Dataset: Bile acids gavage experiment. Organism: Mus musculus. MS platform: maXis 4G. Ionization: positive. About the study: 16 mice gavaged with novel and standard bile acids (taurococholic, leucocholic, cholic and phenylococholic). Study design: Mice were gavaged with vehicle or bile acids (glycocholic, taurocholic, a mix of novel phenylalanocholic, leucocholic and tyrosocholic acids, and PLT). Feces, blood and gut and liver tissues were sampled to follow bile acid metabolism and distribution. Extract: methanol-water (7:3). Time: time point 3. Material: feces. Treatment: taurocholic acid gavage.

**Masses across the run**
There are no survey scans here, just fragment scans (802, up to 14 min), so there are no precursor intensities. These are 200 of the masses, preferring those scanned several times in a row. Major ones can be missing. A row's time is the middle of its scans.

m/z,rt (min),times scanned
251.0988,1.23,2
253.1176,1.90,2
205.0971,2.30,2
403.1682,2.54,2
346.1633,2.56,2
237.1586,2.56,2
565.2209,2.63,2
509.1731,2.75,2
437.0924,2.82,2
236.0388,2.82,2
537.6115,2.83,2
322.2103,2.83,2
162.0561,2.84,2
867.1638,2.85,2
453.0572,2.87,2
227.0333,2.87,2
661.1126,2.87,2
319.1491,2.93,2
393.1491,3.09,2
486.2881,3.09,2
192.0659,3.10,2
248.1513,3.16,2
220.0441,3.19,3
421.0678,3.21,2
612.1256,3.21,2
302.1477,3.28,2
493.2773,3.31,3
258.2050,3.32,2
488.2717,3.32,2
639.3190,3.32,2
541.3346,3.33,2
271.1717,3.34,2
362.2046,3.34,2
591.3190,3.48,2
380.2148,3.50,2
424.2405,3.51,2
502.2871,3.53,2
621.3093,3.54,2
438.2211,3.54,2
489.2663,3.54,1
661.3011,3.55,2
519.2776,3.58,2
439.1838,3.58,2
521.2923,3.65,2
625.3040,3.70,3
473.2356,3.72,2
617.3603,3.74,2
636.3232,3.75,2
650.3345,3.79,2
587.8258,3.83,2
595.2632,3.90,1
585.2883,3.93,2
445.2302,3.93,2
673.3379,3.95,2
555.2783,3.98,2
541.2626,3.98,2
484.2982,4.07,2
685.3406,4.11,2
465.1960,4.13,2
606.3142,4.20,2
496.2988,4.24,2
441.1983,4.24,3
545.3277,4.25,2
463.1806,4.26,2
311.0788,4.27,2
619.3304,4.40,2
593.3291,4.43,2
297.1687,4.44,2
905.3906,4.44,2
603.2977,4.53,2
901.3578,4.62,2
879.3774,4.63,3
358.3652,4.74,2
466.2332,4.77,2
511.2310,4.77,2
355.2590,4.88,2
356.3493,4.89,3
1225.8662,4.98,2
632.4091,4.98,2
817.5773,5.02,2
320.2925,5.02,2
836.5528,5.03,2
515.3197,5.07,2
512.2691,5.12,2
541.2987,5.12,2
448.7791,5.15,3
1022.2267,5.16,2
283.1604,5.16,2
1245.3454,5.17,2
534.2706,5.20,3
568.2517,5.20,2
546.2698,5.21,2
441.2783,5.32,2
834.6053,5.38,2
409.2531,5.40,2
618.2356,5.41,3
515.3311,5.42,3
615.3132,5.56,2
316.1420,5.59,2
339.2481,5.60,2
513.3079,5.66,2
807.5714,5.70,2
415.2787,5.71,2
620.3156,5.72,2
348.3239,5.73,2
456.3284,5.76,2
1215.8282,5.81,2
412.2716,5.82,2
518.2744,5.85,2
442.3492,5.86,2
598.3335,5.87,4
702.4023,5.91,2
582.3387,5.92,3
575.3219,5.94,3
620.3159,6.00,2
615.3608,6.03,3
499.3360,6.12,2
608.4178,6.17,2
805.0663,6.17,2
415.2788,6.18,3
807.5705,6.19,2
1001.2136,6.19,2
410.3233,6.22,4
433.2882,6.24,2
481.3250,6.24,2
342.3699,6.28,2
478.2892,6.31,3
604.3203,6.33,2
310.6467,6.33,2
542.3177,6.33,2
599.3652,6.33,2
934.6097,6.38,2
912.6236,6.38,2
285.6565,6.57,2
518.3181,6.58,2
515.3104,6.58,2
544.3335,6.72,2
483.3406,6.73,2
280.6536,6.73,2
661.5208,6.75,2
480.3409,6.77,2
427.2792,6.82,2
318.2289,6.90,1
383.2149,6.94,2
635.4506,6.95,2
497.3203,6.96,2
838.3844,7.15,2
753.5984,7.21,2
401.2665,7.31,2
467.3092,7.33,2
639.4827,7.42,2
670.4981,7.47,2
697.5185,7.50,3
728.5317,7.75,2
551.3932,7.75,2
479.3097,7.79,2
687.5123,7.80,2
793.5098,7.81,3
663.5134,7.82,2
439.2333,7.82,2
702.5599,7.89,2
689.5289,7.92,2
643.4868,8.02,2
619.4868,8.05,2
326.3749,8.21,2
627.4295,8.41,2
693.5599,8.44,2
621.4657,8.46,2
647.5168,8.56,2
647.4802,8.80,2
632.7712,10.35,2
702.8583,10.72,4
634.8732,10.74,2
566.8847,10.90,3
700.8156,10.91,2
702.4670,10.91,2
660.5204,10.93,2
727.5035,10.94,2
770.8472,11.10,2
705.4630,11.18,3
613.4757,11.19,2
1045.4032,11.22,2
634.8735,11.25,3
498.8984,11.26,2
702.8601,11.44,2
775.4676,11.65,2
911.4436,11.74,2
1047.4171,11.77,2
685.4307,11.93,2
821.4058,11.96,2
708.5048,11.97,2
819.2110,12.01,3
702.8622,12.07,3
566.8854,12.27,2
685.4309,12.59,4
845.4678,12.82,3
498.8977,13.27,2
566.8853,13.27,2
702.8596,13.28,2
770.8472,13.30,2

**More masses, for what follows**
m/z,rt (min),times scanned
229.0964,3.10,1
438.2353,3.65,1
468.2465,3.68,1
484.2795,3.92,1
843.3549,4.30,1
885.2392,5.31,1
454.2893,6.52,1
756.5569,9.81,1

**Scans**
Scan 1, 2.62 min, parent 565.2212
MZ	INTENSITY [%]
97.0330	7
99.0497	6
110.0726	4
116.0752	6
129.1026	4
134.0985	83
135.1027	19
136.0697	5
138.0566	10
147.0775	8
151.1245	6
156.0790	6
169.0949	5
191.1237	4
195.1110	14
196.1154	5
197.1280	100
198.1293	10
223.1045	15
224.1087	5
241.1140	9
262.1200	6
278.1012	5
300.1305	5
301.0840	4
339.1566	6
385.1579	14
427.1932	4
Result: [M+H]+ of C28H29F5N4O3; a weak lead is CNC(Cc1ccccc1)C(=O)N1CCCC1C(=O)NC(Cc1c[nH]c2ccccc12)C(=O)C(F)(F)C(F)(F)F or something close to it. A better scan would help confirm this.
Peaks: 129.1026: C6H13N2O+; 134.0985: C6H13FNO+; 138.0566: C4H9FNO3+; 147.0775: C5H11N2O3+; 151.1245: C6H16FN2O+; 156.0790: C3H11FN3O3+; 169.0949: C6H12F3N2+; 195.1110: C8H14F3N2+; 197.1280: C10H17N2O2+; 262.1200: C13H16N3O3+

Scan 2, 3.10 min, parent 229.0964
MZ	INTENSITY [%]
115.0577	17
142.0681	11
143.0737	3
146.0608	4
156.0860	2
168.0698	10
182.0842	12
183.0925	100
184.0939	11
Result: Likely CC1=NC(C(=O)O)Cc2c1[nH]c1ccccc21 (C13H12N2O2, [M+H]+).
Candidates for C13H12N2O2 [M+H]+, with the chance of each: 0.71 CC1=NC(C(=O)O)Cc2c1[nH]c1ccccc21; 0.29 not listed
Peaks: 168.0698: C11H8N2+•; 182.0842: C12H10N2+•; 183.0925: C12H11N2+ (loss of CH2O2)

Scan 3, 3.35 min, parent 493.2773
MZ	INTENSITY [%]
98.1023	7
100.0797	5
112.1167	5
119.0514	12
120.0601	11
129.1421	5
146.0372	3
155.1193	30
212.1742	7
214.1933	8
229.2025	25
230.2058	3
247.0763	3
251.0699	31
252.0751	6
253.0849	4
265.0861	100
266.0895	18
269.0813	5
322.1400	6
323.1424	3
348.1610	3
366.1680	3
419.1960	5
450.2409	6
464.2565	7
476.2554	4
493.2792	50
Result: [M+H]+ of C28H36N4O4; a weak lead is O=C1C2c3cc(ccc3OC2c2ccc(O)cc2)C2CC(O)=NCCCN1CCCCNCCCN2 or something close to it.
Candidates for C28H36N4O4 [M+H]+, with the chance of each: 0.35 O=C1C2c3cc(ccc3OC2c2ccc(O)cc2)C2CC(O)=NCCCN1CCCCNCCCN2; 0.12 O=C1CC2NCCCNCCCCN(CCCN1)C(=O)C=Cc1ccc(O)c(c1)Oc1ccc2cc1; 0.11 O=C1CC2NCCCNCCCCN(CCCN1)C(=O)C1c3c(cccc32)OC1c1ccc(O)cc1; 0.06 O=C1CC2NCCCCNCCCN(CCCN1)C(=O)C1c3cc2ccc3OC1c1ccc(O)cc1; 0.36 not listed
Peaks: 155.1193: C8H15N2O+; 229.2025: C11H25N4O+; 251.0699: C16H11O3+; 265.0861: C17H13O3+; 419.1960: C25H27N2O4+ (loss of C3H10N2); 450.2409: C26H32N3O4+ (loss of C2H5N); 464.2565: C27H34N3O4+ (loss of CH3N); 493.2792: precursor

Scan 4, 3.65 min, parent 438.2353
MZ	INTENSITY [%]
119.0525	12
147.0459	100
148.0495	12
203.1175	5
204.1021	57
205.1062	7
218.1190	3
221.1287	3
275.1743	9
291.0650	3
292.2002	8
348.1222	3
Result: Likely Dicoumaroyl Spermidine, O=C(C=Cc1ccc(O)cc1)NCCCCNCCCNC(=O)C=Cc1ccc(O)cc1 (C25H31N3O4, [M+H]+). Much of the strong signal is not assigned to this ion.

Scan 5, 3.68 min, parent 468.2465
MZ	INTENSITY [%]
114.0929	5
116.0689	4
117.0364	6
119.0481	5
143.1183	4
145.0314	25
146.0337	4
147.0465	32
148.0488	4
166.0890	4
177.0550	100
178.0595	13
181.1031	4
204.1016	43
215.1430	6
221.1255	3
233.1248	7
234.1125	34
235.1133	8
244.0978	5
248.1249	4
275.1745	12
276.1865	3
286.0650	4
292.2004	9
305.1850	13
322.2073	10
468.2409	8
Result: [M+H]+ of C26H33N3O5; a weak lead is COc1cc(C=CC(=O)NCCCCN(CCCN)C(=O)C=Cc2ccc(O)cc2)ccc1O or something close to it. Likely class: Cinnamic acids and derivatives.
Candidates for C26H33N3O5 [M+H]+, with the chance of each: 0.11 COc1cc(C=CC(=O)NCCCCN(CCCN)C(=O)C=Cc2ccc(O)cc2)ccc1O; 0.11 COc1cc(C=CC(=O)NCCCCNCCCNC(=O)C=Cc2ccc(O)cc2)ccc1O; 0.10 COc1cc(C=CC(=O)N(CCCCN)CCCNC(=O)C=Cc2ccc(O)cc2)ccc1O; 0.05 COc1cc(C=CC(=O)NCCCNCCCCNC(=O)C=Cc2ccc(O)cc2)ccc1O; 0.63 not listed
Peaks: 177.0550: C10H9O3+; 204.1016: C12H14NO2+; 215.1430: C15H19O+; 234.1125: C13H16NO3+; 244.0978: C14H14NO3+; 275.1745: C16H23N2O2+; 305.1850: C17H25N2O3+

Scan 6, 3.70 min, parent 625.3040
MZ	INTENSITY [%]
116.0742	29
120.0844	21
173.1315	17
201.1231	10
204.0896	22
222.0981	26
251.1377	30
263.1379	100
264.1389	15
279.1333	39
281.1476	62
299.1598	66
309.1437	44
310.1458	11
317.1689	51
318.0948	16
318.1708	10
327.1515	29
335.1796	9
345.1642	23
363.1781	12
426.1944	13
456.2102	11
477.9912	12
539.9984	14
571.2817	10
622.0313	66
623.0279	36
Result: Ion C29H45N4O11+, likely [M+H]+ of C29H44N4O11; structure open.
Candidates for C29H44N4O11 [M+H]+, with the chance of each: 0.08 CC(C)CC(NC(=O)C(CO)NCC(=O)C(O)C(O)C(O)CO)C(=O)NC(Cc1ccccc1)C(=O)N1CCCC1C(=O)O (in silico); 0.06 CCC(C)C(NC(=O)C(CO)NCC(=O)C(O)C(O)C(O)CO)C(=O)NC(Cc1ccccc1)C(=O)N1CCCC1C(=O)O (in silico); 0.86 not listed
Peaks: 173.1315: C13H17+; 201.1231: C9H17N2O3+; 204.0896: C11H12N2O2+•; 222.0981: C8H16NO6+; 251.1377: C13H19N2O3+; 263.1379: C14H19N2O3+; 279.1333: C14H19N2O4+; 299.1598: C14H23N2O5+; 309.1437: C15H21N2O5+; 318.0948: C11H16N3O8+; 426.1944: C17H32NO11+

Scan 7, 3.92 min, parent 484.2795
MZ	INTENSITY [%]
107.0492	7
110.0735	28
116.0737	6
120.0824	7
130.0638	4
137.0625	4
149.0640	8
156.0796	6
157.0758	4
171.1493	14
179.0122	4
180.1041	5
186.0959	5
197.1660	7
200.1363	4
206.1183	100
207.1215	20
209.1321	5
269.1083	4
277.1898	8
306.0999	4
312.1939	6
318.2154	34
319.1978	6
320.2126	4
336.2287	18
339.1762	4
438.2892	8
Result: [M+H]+ of C27H37N3O5; best candidate, uncertain: CC(=O)NCCCCN(CCCNC(=O)CCc1ccc(O)cc1)C(=O)CCc1ccc(O)cc1. A better scan would help confirm this.
Candidates for C27H37N3O5 [M+H]+, with the chance of each: 0.58 CC(=O)NCCCCN(CCCNC(=O)CCc1ccc(O)cc1)C(=O)CCc1ccc(O)cc1; 0.42 not listed
Peaks: 107.0492: C7H7O+; 157.0758: C10H9N2+; 171.1493: C9H19N2O+; 197.1660: C11H21N2O+; 206.1183: C12H16NO2+; 209.1321: C16H17+; 277.1898: C16H25N2O2+; 320.2126: C21H26N3+; 336.2287: C18H30N3O3+

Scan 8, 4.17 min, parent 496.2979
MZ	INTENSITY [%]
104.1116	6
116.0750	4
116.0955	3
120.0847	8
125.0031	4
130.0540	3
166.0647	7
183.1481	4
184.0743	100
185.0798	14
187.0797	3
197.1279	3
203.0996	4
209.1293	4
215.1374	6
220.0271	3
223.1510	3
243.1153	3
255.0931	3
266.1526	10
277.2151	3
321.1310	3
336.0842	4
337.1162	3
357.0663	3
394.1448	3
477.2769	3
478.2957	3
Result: A weak lead: PC 15:0, C23H46NO8P, [M+H]+. A better scan would help confirm this.
Peaks: 166.0647: C12H8N+; 184.0743: C5H15NO4P+

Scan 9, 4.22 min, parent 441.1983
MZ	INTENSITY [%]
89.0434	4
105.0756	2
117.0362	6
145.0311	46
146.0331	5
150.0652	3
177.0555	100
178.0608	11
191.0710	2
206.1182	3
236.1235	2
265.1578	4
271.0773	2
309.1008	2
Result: Likely Diferuloyl putrescine, COc1cc(C=CC(=O)NCCCCNC(=O)C=Cc2ccc(O)c(OC)c2)ccc1O (C24H28N2O6, [M+H]+). Likely class: Cinnamic acids and derivatives.
Candidates for C24H28N2O6 [M+H]+, with the chance of each: 0.90 Diferuloyl putrescine, COc1cc(C=CC(=O)NCCCCNC(=O)C=Cc2ccc(O)c(OC)c2)ccc1O; 0.10 not listed
Peaks: 177.0555: C10H9O3+ feruloyl acylium; 265.1578: C19H21O+

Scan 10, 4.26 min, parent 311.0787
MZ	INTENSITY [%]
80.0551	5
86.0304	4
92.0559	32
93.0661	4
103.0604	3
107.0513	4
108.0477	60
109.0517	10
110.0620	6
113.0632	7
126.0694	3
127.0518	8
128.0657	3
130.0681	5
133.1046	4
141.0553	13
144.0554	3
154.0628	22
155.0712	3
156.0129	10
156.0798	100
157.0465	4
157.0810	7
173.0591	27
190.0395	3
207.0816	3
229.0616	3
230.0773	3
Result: Likely Sulfadimethoxine, COc1cc(NS(=O)(=O)c2ccc(N)cc2)nc(OC)n1 (C12H14N4O4S, [M+H]+). Likely class: Benzene and substituted derivatives.
Candidates for C12H14N4O4S [M+H]+, with the chance of each: 0.77 Sulfadimethoxine, COc1cc(NS(=O)(=O)c2ccc(N)cc2)nc(OC)n1; 0.08 Sulfadoxine, COc1ncnc(NS(=O)(=O)c2ccc(N)cc2)c1OC; 0.07 sulphamoprine, COc1cc(OC)nc(NS(=O)(=O)c2ccc(N)cc2)n1; 0.08 not listed
Peaks: 108.0477: C3H10NOS+; 130.0681: C6H12NS+; 141.0553: C7H9O3+; 154.0628: C8H10O3+•; 156.0129: C6H6NO2S+ from *S(=O)(=O)c1ccc(N)cc1; 156.0798: C11H10N+

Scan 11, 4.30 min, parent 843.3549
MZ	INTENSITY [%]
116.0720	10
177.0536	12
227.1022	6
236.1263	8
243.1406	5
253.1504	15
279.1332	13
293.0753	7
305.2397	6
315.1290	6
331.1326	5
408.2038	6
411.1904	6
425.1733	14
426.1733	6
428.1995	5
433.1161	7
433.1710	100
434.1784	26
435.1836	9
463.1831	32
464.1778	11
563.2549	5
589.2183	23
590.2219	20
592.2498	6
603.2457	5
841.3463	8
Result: [2M+Na]+ of C23H26N2O5; best candidate, uncertain: COc1cc(C=CC(=O)NCCCCNC(=O)C=Cc2ccc(O)cc2)ccc1O. Another ion of the same compound would help confirm this.
Peaks: 116.0720: C5H10NO2+; 253.1504: C8H21N4O5+; 590.2219: C36H32NO7+

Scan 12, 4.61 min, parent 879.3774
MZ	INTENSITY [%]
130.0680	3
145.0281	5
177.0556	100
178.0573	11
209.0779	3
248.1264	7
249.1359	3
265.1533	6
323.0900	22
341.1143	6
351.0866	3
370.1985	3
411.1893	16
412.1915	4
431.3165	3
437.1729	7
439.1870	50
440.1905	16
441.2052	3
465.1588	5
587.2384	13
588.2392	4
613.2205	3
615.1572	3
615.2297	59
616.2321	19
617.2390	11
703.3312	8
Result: Ion C48H55N4O12+, likely [M+H]+ of C48H54N4O12; structure open.
Peaks: 145.0281: C9H5O2+; 177.0556: C10H9O3+; 265.1533: C14H21N2O3+; 341.1143: C18H17N2O5+; 439.1870: C24H27N2O6+; 615.2297: C29H35N4O11+

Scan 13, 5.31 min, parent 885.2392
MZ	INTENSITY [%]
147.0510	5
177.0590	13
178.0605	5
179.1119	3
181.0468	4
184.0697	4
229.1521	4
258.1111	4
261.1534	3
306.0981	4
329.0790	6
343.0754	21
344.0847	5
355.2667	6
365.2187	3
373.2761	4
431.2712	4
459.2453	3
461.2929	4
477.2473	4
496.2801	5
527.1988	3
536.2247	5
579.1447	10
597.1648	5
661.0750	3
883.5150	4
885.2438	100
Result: Likely COc1cc(C=CC(=O)OCC2OC(COC(C)=O)(OC3OC(COC(C)=O)C(OC(C)=O)C(O)C3OC(C)=O)C(OC(=O)C=Cc3ccc(O)c(OC)c3)C2O)ccc1O or a close isomer (C40H46O21, [M+Na]+). Likely class: Carboxylic acids and derivatives. A better scan would help confirm this.
Candidates for C40H46O21 [M+Na]+, with the chance of each: 0.16 COc1cc(C=CC(=O)OCC2OC(COC(C)=O)(OC3OC(COC(C)=O)C(OC(C)=O)C(O)C3OC(C)=O)C(OC(=O)C=Cc3ccc(O)c(OC)c3)C2O)ccc1O; 0.09 COc1cc(C=CC(=O)OCC2OC(COC(C)=O)(OC3OC(COC(C)=O)C(O)C(OC(C)=O)C3OC(C)=O)C(OC(=O)C=Cc3ccc(O)c(OC)c3)C2O)ccc1O; 0.05 COc1cc(C=CC(=O)OCC2OC(COC(C)=O)(OC3OC(COC(C)=O)C(OC(C)=O)C(OC(C)=O)C3O)C(OC(=O)C=Cc3ccc(O)c(OC)c3)C2O)ccc1O; 0.04 COc1cc(C=CC(=O)OCC2OC(CO)(OC3OC(COC(C)=O)C(OC(C)=O)C(O)C3OC(C)=O)C(OC(=O)C=Cc3ccc(OC(C)=O)c(OC)c3)C2O)ccc1O (in silico); 0.66 not listed
Peaks: 181.0468: C7H10NaO4+; 258.1111: C12H18O6+•; 365.2187: C17H33O8+; 373.2761: C24H37O3+; 885.2438: precursor

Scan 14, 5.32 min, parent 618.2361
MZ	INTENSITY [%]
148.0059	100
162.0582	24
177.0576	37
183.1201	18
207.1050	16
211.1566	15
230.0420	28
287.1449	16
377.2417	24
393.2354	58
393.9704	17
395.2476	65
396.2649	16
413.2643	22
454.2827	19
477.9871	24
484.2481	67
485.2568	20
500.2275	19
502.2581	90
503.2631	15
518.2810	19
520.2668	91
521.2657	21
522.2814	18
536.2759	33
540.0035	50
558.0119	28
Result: Ion C26H45NNaO10S2+, likely [M+Na]+ of C26H45NO10S2; structure open. Likely class: Steroids and steroid derivatives.
Candidates for C26H45NO10S2 [M+Na]+, with the chance of each: 0.14 CC(CCC(=O)NCCS(=O)(=O)O)C1C(O)CC2C3C(O)CC4CC(OS(=O)(=O)O)CCC4(C)C3CCC21C (in silico); 0.07 3-Sulfocholyltaurine, CC(CCC(=O)NCCS(=O)(=O)O)C1CCC2C3C(O)CC4CC(OS(=O)(=O)O)CCC4(C)C3CC(O)C12C; 0.79 not listed
Peaks: 148.0059: C4H6NO3S+; 162.0582: C6H12NO2S+; 177.0576: C7H13O3S+; 183.1201: C11H19S+; 207.1050: C9H19O3S+; 395.2476: C19H39O6S+; 413.2643: C24H38NaO4+; 518.2810: C25H44NO8S+ (loss of CHNaO2S); 522.2814: C26H43NaO9+•

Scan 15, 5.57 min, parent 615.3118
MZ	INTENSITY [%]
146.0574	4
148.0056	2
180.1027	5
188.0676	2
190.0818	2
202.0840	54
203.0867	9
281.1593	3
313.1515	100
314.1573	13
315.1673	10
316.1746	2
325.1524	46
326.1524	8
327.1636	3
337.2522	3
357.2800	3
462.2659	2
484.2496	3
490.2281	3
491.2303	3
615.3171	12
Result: Likely Urobilinogen, CCC1=C(C)C(Cc2[nH]c(Cc3[nH]c(CC4NC(=O)C(C)=C4CC)c(C)c3CCC(=O)O)c(CCC(=O)O)c2C)NC1=O (C33H44N4O6, [M+Na]+). Likely class: Tetrapyrroles and derivatives.
Candidates for C33H44N4O6 [M+Na]+, with the chance of each: 0.71 Urobilinogen, CCC1=C(C)C(Cc2[nH]c(Cc3[nH]c(CC4NC(=O)C(C)=C4CC)c(C)c3CCC(=O)O)c(CCC(=O)O)c2C)NC1=O; 0.08 CCC1=C(C)C(Cc2[nH]c(Cc3[nH]c(CC4NC(=O)C(CC)=C4C)c(C)c3CCC(=O)O)c(CCC(=O)O)c2C)NC1=O; 0.21 not listed
Peaks: 180.1027: C10H14NO2+; 615.3171: precursor

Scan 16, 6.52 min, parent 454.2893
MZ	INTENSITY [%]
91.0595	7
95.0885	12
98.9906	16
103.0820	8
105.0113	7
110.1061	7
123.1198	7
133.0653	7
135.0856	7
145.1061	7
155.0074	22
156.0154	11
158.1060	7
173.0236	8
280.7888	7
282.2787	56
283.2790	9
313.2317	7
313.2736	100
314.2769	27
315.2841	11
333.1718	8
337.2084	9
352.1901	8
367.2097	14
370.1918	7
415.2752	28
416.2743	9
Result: LPE 16:0, C21H44NO7P, [M+H]+; lysophosphatidylethanolamine by its class-specific fragments. Branching and the place of the chain on the backbone are not determined.
Peaks: 133.0653: C9H9O+; 282.2787: C18H36NO+; 313.2736: C19H37O3+; 352.1901: C15H31NO6P+

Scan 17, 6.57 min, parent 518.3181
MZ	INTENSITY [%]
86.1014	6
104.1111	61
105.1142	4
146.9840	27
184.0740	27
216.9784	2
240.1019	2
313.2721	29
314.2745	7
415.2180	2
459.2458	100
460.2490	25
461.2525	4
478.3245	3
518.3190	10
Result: [M+Na]+ of LPC 16:0, C24H50NO7P.
Peaks: 146.9840: C4H4O4P+; 313.2721: C19H37O3+; 459.2458: C21H41NaO7P+ (loss of C3H9N); 518.3190: precursor

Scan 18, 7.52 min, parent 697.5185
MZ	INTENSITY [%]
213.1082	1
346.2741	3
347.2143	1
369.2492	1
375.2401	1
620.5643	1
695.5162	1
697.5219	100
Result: A weak lead: SM 32:1;O2, C37H75N2O6P, [M+Na]+. Another ion of the same compound would help confirm this.

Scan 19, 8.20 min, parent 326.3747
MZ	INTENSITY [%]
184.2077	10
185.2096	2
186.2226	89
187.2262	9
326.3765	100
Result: Didecyl-dimethylammonium, CCCCCCCCCC[N+](C)(C)CCCCCCCCCC or a close isomer (C22H48N, [M]+). Likely class: Organonitrogen compounds.
Peaks: 184.2077: C12H26N+; 186.2226: C12H28N+; 326.3765: precursor

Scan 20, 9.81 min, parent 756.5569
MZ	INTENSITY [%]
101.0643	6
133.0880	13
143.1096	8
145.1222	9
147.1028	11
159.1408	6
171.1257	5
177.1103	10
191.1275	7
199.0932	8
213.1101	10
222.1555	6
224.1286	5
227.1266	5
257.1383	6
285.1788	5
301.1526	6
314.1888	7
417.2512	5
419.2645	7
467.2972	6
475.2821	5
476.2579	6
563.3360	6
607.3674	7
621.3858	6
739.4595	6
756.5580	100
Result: Probably HexCer 34:0;O4, C40H79NO10, as [M+Na]+. Another ion of the same compound would help confirm this.
Peaks: 145.1222: C8H17O2+; 147.1028: C7H15O3+; 191.1275: C9H19O4+; 199.0932: C8H16NaO4+; 213.1101: C9H18NaO4+; 224.1286: C12H18NO3+; 301.1526: C14H23NO6+•; 417.2512: C21H37O8+; 467.2972: C24H44NaO7+; 756.5580: precursor

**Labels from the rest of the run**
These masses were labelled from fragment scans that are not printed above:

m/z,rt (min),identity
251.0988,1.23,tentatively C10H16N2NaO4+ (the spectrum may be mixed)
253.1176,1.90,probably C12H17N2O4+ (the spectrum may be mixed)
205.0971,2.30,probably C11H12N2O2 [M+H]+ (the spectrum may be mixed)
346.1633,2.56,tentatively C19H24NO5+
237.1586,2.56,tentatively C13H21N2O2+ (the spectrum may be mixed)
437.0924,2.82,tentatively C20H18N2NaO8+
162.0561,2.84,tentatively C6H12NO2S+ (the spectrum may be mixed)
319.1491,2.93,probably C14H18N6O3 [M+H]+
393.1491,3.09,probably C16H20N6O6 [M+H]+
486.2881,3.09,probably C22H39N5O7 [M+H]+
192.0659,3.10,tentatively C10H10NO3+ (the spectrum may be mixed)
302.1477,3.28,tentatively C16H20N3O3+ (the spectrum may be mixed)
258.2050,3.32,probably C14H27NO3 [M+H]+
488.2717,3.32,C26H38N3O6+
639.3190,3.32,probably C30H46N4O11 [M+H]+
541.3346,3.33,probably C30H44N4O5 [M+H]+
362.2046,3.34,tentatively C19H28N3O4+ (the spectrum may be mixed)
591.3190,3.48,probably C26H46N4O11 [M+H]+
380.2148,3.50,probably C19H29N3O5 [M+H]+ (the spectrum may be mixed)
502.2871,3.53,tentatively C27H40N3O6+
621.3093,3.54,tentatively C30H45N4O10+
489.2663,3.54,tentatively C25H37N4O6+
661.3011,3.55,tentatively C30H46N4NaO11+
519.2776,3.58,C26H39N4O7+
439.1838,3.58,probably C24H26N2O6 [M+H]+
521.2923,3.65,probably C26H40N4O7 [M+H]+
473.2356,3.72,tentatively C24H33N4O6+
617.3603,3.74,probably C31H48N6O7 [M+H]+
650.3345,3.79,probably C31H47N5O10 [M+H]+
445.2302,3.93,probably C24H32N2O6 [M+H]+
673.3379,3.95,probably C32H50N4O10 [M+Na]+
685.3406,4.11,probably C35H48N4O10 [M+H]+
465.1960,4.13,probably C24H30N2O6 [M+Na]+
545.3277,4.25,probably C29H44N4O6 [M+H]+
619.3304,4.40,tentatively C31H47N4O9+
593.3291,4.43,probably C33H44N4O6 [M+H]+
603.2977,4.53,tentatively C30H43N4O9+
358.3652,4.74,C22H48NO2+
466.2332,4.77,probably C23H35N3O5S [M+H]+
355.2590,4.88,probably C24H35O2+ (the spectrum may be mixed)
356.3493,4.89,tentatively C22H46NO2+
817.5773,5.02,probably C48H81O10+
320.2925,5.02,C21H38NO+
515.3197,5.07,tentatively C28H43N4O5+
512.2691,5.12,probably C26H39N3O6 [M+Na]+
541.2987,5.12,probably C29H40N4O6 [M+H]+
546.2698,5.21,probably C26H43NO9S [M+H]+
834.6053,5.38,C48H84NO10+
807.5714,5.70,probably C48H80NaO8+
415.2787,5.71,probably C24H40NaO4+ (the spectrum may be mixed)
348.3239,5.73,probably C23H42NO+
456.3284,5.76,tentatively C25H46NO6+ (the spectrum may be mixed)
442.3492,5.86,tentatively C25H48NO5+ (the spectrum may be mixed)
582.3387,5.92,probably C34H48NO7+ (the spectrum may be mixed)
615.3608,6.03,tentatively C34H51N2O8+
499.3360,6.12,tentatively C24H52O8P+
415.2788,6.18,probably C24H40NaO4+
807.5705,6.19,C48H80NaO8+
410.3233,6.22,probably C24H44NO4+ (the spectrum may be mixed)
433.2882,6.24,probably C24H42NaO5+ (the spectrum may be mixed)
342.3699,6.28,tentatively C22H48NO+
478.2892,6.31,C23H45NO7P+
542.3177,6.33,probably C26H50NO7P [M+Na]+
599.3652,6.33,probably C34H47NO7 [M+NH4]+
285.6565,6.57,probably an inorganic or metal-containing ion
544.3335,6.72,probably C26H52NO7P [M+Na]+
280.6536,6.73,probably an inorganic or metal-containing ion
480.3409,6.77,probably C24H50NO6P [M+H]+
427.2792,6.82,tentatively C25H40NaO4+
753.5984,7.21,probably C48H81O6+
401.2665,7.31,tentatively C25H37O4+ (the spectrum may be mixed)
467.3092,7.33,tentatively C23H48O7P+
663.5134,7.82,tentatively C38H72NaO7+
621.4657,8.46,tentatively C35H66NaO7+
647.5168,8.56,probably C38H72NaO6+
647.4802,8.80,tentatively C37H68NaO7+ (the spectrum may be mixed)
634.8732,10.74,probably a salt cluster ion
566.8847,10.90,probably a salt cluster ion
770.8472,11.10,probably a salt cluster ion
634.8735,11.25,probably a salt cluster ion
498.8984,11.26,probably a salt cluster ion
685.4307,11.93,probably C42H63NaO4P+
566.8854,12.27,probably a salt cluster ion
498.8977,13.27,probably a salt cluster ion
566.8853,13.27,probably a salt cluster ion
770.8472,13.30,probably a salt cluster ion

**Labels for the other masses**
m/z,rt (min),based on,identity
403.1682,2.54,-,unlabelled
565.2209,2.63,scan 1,"tentatively CNC(Cc1ccccc1)C(=O)N1CCCC1C(=O)NC(Cc1c[nH]c2ccccc12)C(=O)C(F)(F)C(F)(F)F or an isomer, C28H29F5N4O3 [M+H]+"
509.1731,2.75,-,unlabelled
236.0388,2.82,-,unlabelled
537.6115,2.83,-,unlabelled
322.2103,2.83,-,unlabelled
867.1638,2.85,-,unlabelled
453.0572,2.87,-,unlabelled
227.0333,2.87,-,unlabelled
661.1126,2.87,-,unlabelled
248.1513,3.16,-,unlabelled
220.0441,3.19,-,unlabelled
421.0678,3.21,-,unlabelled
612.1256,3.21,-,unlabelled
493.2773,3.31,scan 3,"tentatively O=C1C2c3cc(ccc3OC2c2ccc(O)cc2)C2CC(O)=NCCCN1CCCCNCCCN2 or an isomer, C28H36N4O4 [M+H]+"
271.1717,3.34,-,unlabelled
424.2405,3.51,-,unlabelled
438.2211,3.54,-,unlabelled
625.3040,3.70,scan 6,probably C29H44N4O11 [M+H]+
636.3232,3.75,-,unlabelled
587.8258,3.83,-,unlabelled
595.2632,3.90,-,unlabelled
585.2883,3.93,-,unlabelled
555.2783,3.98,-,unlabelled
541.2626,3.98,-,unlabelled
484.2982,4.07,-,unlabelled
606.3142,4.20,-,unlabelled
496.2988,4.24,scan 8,"tentatively PC 15:0, C23H46NO8P [M+H]+"
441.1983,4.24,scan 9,"likely Diferuloyl putrescine, C24H28N2O6 [M+H]+"
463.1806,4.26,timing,probably [M+Na]+ of the molecule that gives 441.1983 (likely Diferuloyl putrescine)
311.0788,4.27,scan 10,"likely Sulfadimethoxine, C12H14N4O4S [M+H]+, often an added standard"
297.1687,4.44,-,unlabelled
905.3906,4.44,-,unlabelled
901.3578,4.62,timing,probably [M+Na]+ of the molecule that gives 879.3774 (C48H54N4O12)
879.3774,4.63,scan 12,probably C48H54N4O12 [M+H]+
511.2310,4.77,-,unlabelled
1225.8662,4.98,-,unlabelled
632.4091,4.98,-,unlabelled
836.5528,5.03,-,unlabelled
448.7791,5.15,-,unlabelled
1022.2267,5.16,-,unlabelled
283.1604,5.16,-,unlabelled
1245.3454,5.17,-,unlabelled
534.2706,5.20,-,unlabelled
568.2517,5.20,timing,probably [M+Na]+ of the molecule that gives 546.2698 (C26H43NO9S)
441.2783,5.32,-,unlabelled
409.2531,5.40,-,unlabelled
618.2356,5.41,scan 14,probably C26H45NO10S2 [M+Na]+
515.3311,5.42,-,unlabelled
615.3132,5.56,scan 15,"likely Urobilinogen, C33H44N4O6 [M+Na]+"
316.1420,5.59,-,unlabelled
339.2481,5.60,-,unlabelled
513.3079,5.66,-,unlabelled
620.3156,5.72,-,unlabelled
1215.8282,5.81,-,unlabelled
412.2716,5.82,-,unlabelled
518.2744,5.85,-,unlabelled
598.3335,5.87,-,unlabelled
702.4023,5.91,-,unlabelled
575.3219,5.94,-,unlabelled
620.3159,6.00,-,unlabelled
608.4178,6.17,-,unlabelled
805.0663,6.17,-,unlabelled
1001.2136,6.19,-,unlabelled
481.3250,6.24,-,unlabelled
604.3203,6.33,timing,probably [M+Na]+ of the molecule that gives 599.3652 (C34H47NO7)
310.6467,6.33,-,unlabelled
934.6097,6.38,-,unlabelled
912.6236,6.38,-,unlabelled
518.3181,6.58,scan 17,"LPC 16:0, C24H50NO7P [M+Na]+"
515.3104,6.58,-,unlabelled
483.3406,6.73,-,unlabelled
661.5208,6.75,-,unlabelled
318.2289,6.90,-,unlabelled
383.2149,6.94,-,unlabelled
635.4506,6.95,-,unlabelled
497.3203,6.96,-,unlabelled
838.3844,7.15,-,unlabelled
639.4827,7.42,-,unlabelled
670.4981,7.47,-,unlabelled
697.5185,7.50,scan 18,"tentatively SM 32:1;O2, C37H75N2O6P [M+Na]+"
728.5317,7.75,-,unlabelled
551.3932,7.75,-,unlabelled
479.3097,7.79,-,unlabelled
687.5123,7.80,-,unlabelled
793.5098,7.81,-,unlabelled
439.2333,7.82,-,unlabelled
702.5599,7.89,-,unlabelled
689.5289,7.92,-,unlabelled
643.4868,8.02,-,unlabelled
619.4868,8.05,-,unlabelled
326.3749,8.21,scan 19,"Didecyl-dimethylammonium or an isomer, C22H48N [M]+, usually a lab contaminant"
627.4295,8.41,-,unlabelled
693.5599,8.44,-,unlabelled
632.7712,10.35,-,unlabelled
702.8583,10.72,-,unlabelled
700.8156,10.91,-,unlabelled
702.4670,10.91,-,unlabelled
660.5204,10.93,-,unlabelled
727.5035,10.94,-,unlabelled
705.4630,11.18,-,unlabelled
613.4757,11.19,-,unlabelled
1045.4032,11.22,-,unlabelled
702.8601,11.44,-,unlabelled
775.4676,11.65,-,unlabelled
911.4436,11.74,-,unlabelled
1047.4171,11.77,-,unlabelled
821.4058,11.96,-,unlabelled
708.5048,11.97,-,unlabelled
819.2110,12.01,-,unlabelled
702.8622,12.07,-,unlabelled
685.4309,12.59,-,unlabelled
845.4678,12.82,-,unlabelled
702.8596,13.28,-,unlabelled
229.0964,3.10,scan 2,"likely CC1=NC(C(=O)O)Cc2c1[nH]c1ccccc21, C13H12N2O2 [M+H]+"
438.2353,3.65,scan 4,"likely Dicoumaroyl Spermidine, C25H31N3O4 [M+H]+ (the spectrum may be mixed)"
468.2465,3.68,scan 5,"tentatively COc1cc(C=CC(=O)NCCCCN(CCCN)C(=O)C=Cc2ccc(O)cc2)ccc1O or an isomer, C26H33N3O5 [M+H]+"
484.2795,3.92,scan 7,"tentatively CC(=O)NCCCCN(CCCNC(=O)CCc1ccc(O)cc1)C(=O)CCc1ccc(O)cc1, C27H37N3O5 [M+H]+"
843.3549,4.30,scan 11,"tentatively COc1cc(C=CC(=O)NCCCCNC(=O)C=Cc2ccc(O)cc2)ccc1O, C23H26N2O5 [2M+Na]+"
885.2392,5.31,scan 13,"likely COc1cc(C=CC(=O)OCC2OC(COC(C)=O)(OC3OC(COC(C)=O)C(OC(C)=O)C(O)C3OC(C)=O)C(OC(=O)C=Cc3ccc(O)c(OC)c3)C2O)ccc1O or an isomer, C40H46O21 [M+Na]+"
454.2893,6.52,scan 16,"LPE 16:0, C21H44NO7P [M+H]+"
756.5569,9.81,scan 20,"likely HexCer 34:0;O4, C40H79NO10 [M+Na]+"

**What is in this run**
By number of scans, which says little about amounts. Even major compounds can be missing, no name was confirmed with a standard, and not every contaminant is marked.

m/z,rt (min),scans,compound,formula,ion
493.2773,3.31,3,tentatively O=C1C2c3cc(ccc3OC2c2ccc(O)cc2)C2CC(O)=NCCCN1CCCCNCCCN2 or an isomer,C28H36N4O4,[M+H]+
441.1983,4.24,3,likely Diferuloyl putrescine,C24H28N2O6,[M+H]+
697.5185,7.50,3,tentatively SM 32:1;O2,C37H75N2O6P,[M+Na]+
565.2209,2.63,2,tentatively CNC(Cc1ccccc1)C(=O)N1CCCC1C(=O)NC(Cc1c[nH]c2ccccc12)C(=O)C(F)(F)C(F)(F)F or an isomer,C28H29F5N4O3,[M+H]+
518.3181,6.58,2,LPC 16:0,C24H50NO7P,[M+Na]+
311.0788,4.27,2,"likely Sulfadimethoxine, often an added standard",C12H14N4O4S,[M+H]+
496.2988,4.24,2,tentatively PC 15:0,C23H46NO8P,[M+H]+
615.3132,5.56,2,likely Urobilinogen,C33H44N4O6,[M+Na]+
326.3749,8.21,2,"Didecyl-dimethylammonium or an isomer, usually a lab contaminant",C22H48N,[M]+
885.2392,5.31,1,likely COc1cc(C=CC(=O)OCC2OC(COC(C)=O)(OC3OC(COC(C)=O)C(OC(C)=O)C(O)C3OC(C)=O)C(OC(=O)C=Cc3ccc(O)c(OC)c3)C2O)ccc1O or an isomer,C40H46O21,[M+Na]+
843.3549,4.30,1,tentatively COc1cc(C=CC(=O)NCCCCNC(=O)C=Cc2ccc(O)cc2)ccc1O,C23H26N2O5,[2M+Na]+
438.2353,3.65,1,likely Dicoumaroyl Spermidine (the spectrum may be mixed),C25H31N3O4,[M+H]+
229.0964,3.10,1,likely CC1=NC(C(=O)O)Cc2c1[nH]c1ccccc21,C13H12N2O2,[M+H]+
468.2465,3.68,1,tentatively COc1cc(C=CC(=O)NCCCCN(CCCN)C(=O)C=Cc2ccc(O)cc2)ccc1O or an isomer,C26H33N3O5,[M+H]+
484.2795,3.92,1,tentatively CC(=O)NCCCCN(CCCNC(=O)CCc1ccc(O)cc1)C(=O)CCc1ccc(O)cc1,C27H37N3O5,[M+H]+
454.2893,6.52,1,LPE 16:0,C21H44NO7P,[M+H]+
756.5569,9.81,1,likely HexCer 34:0;O4,C40H79NO10,[M+Na]+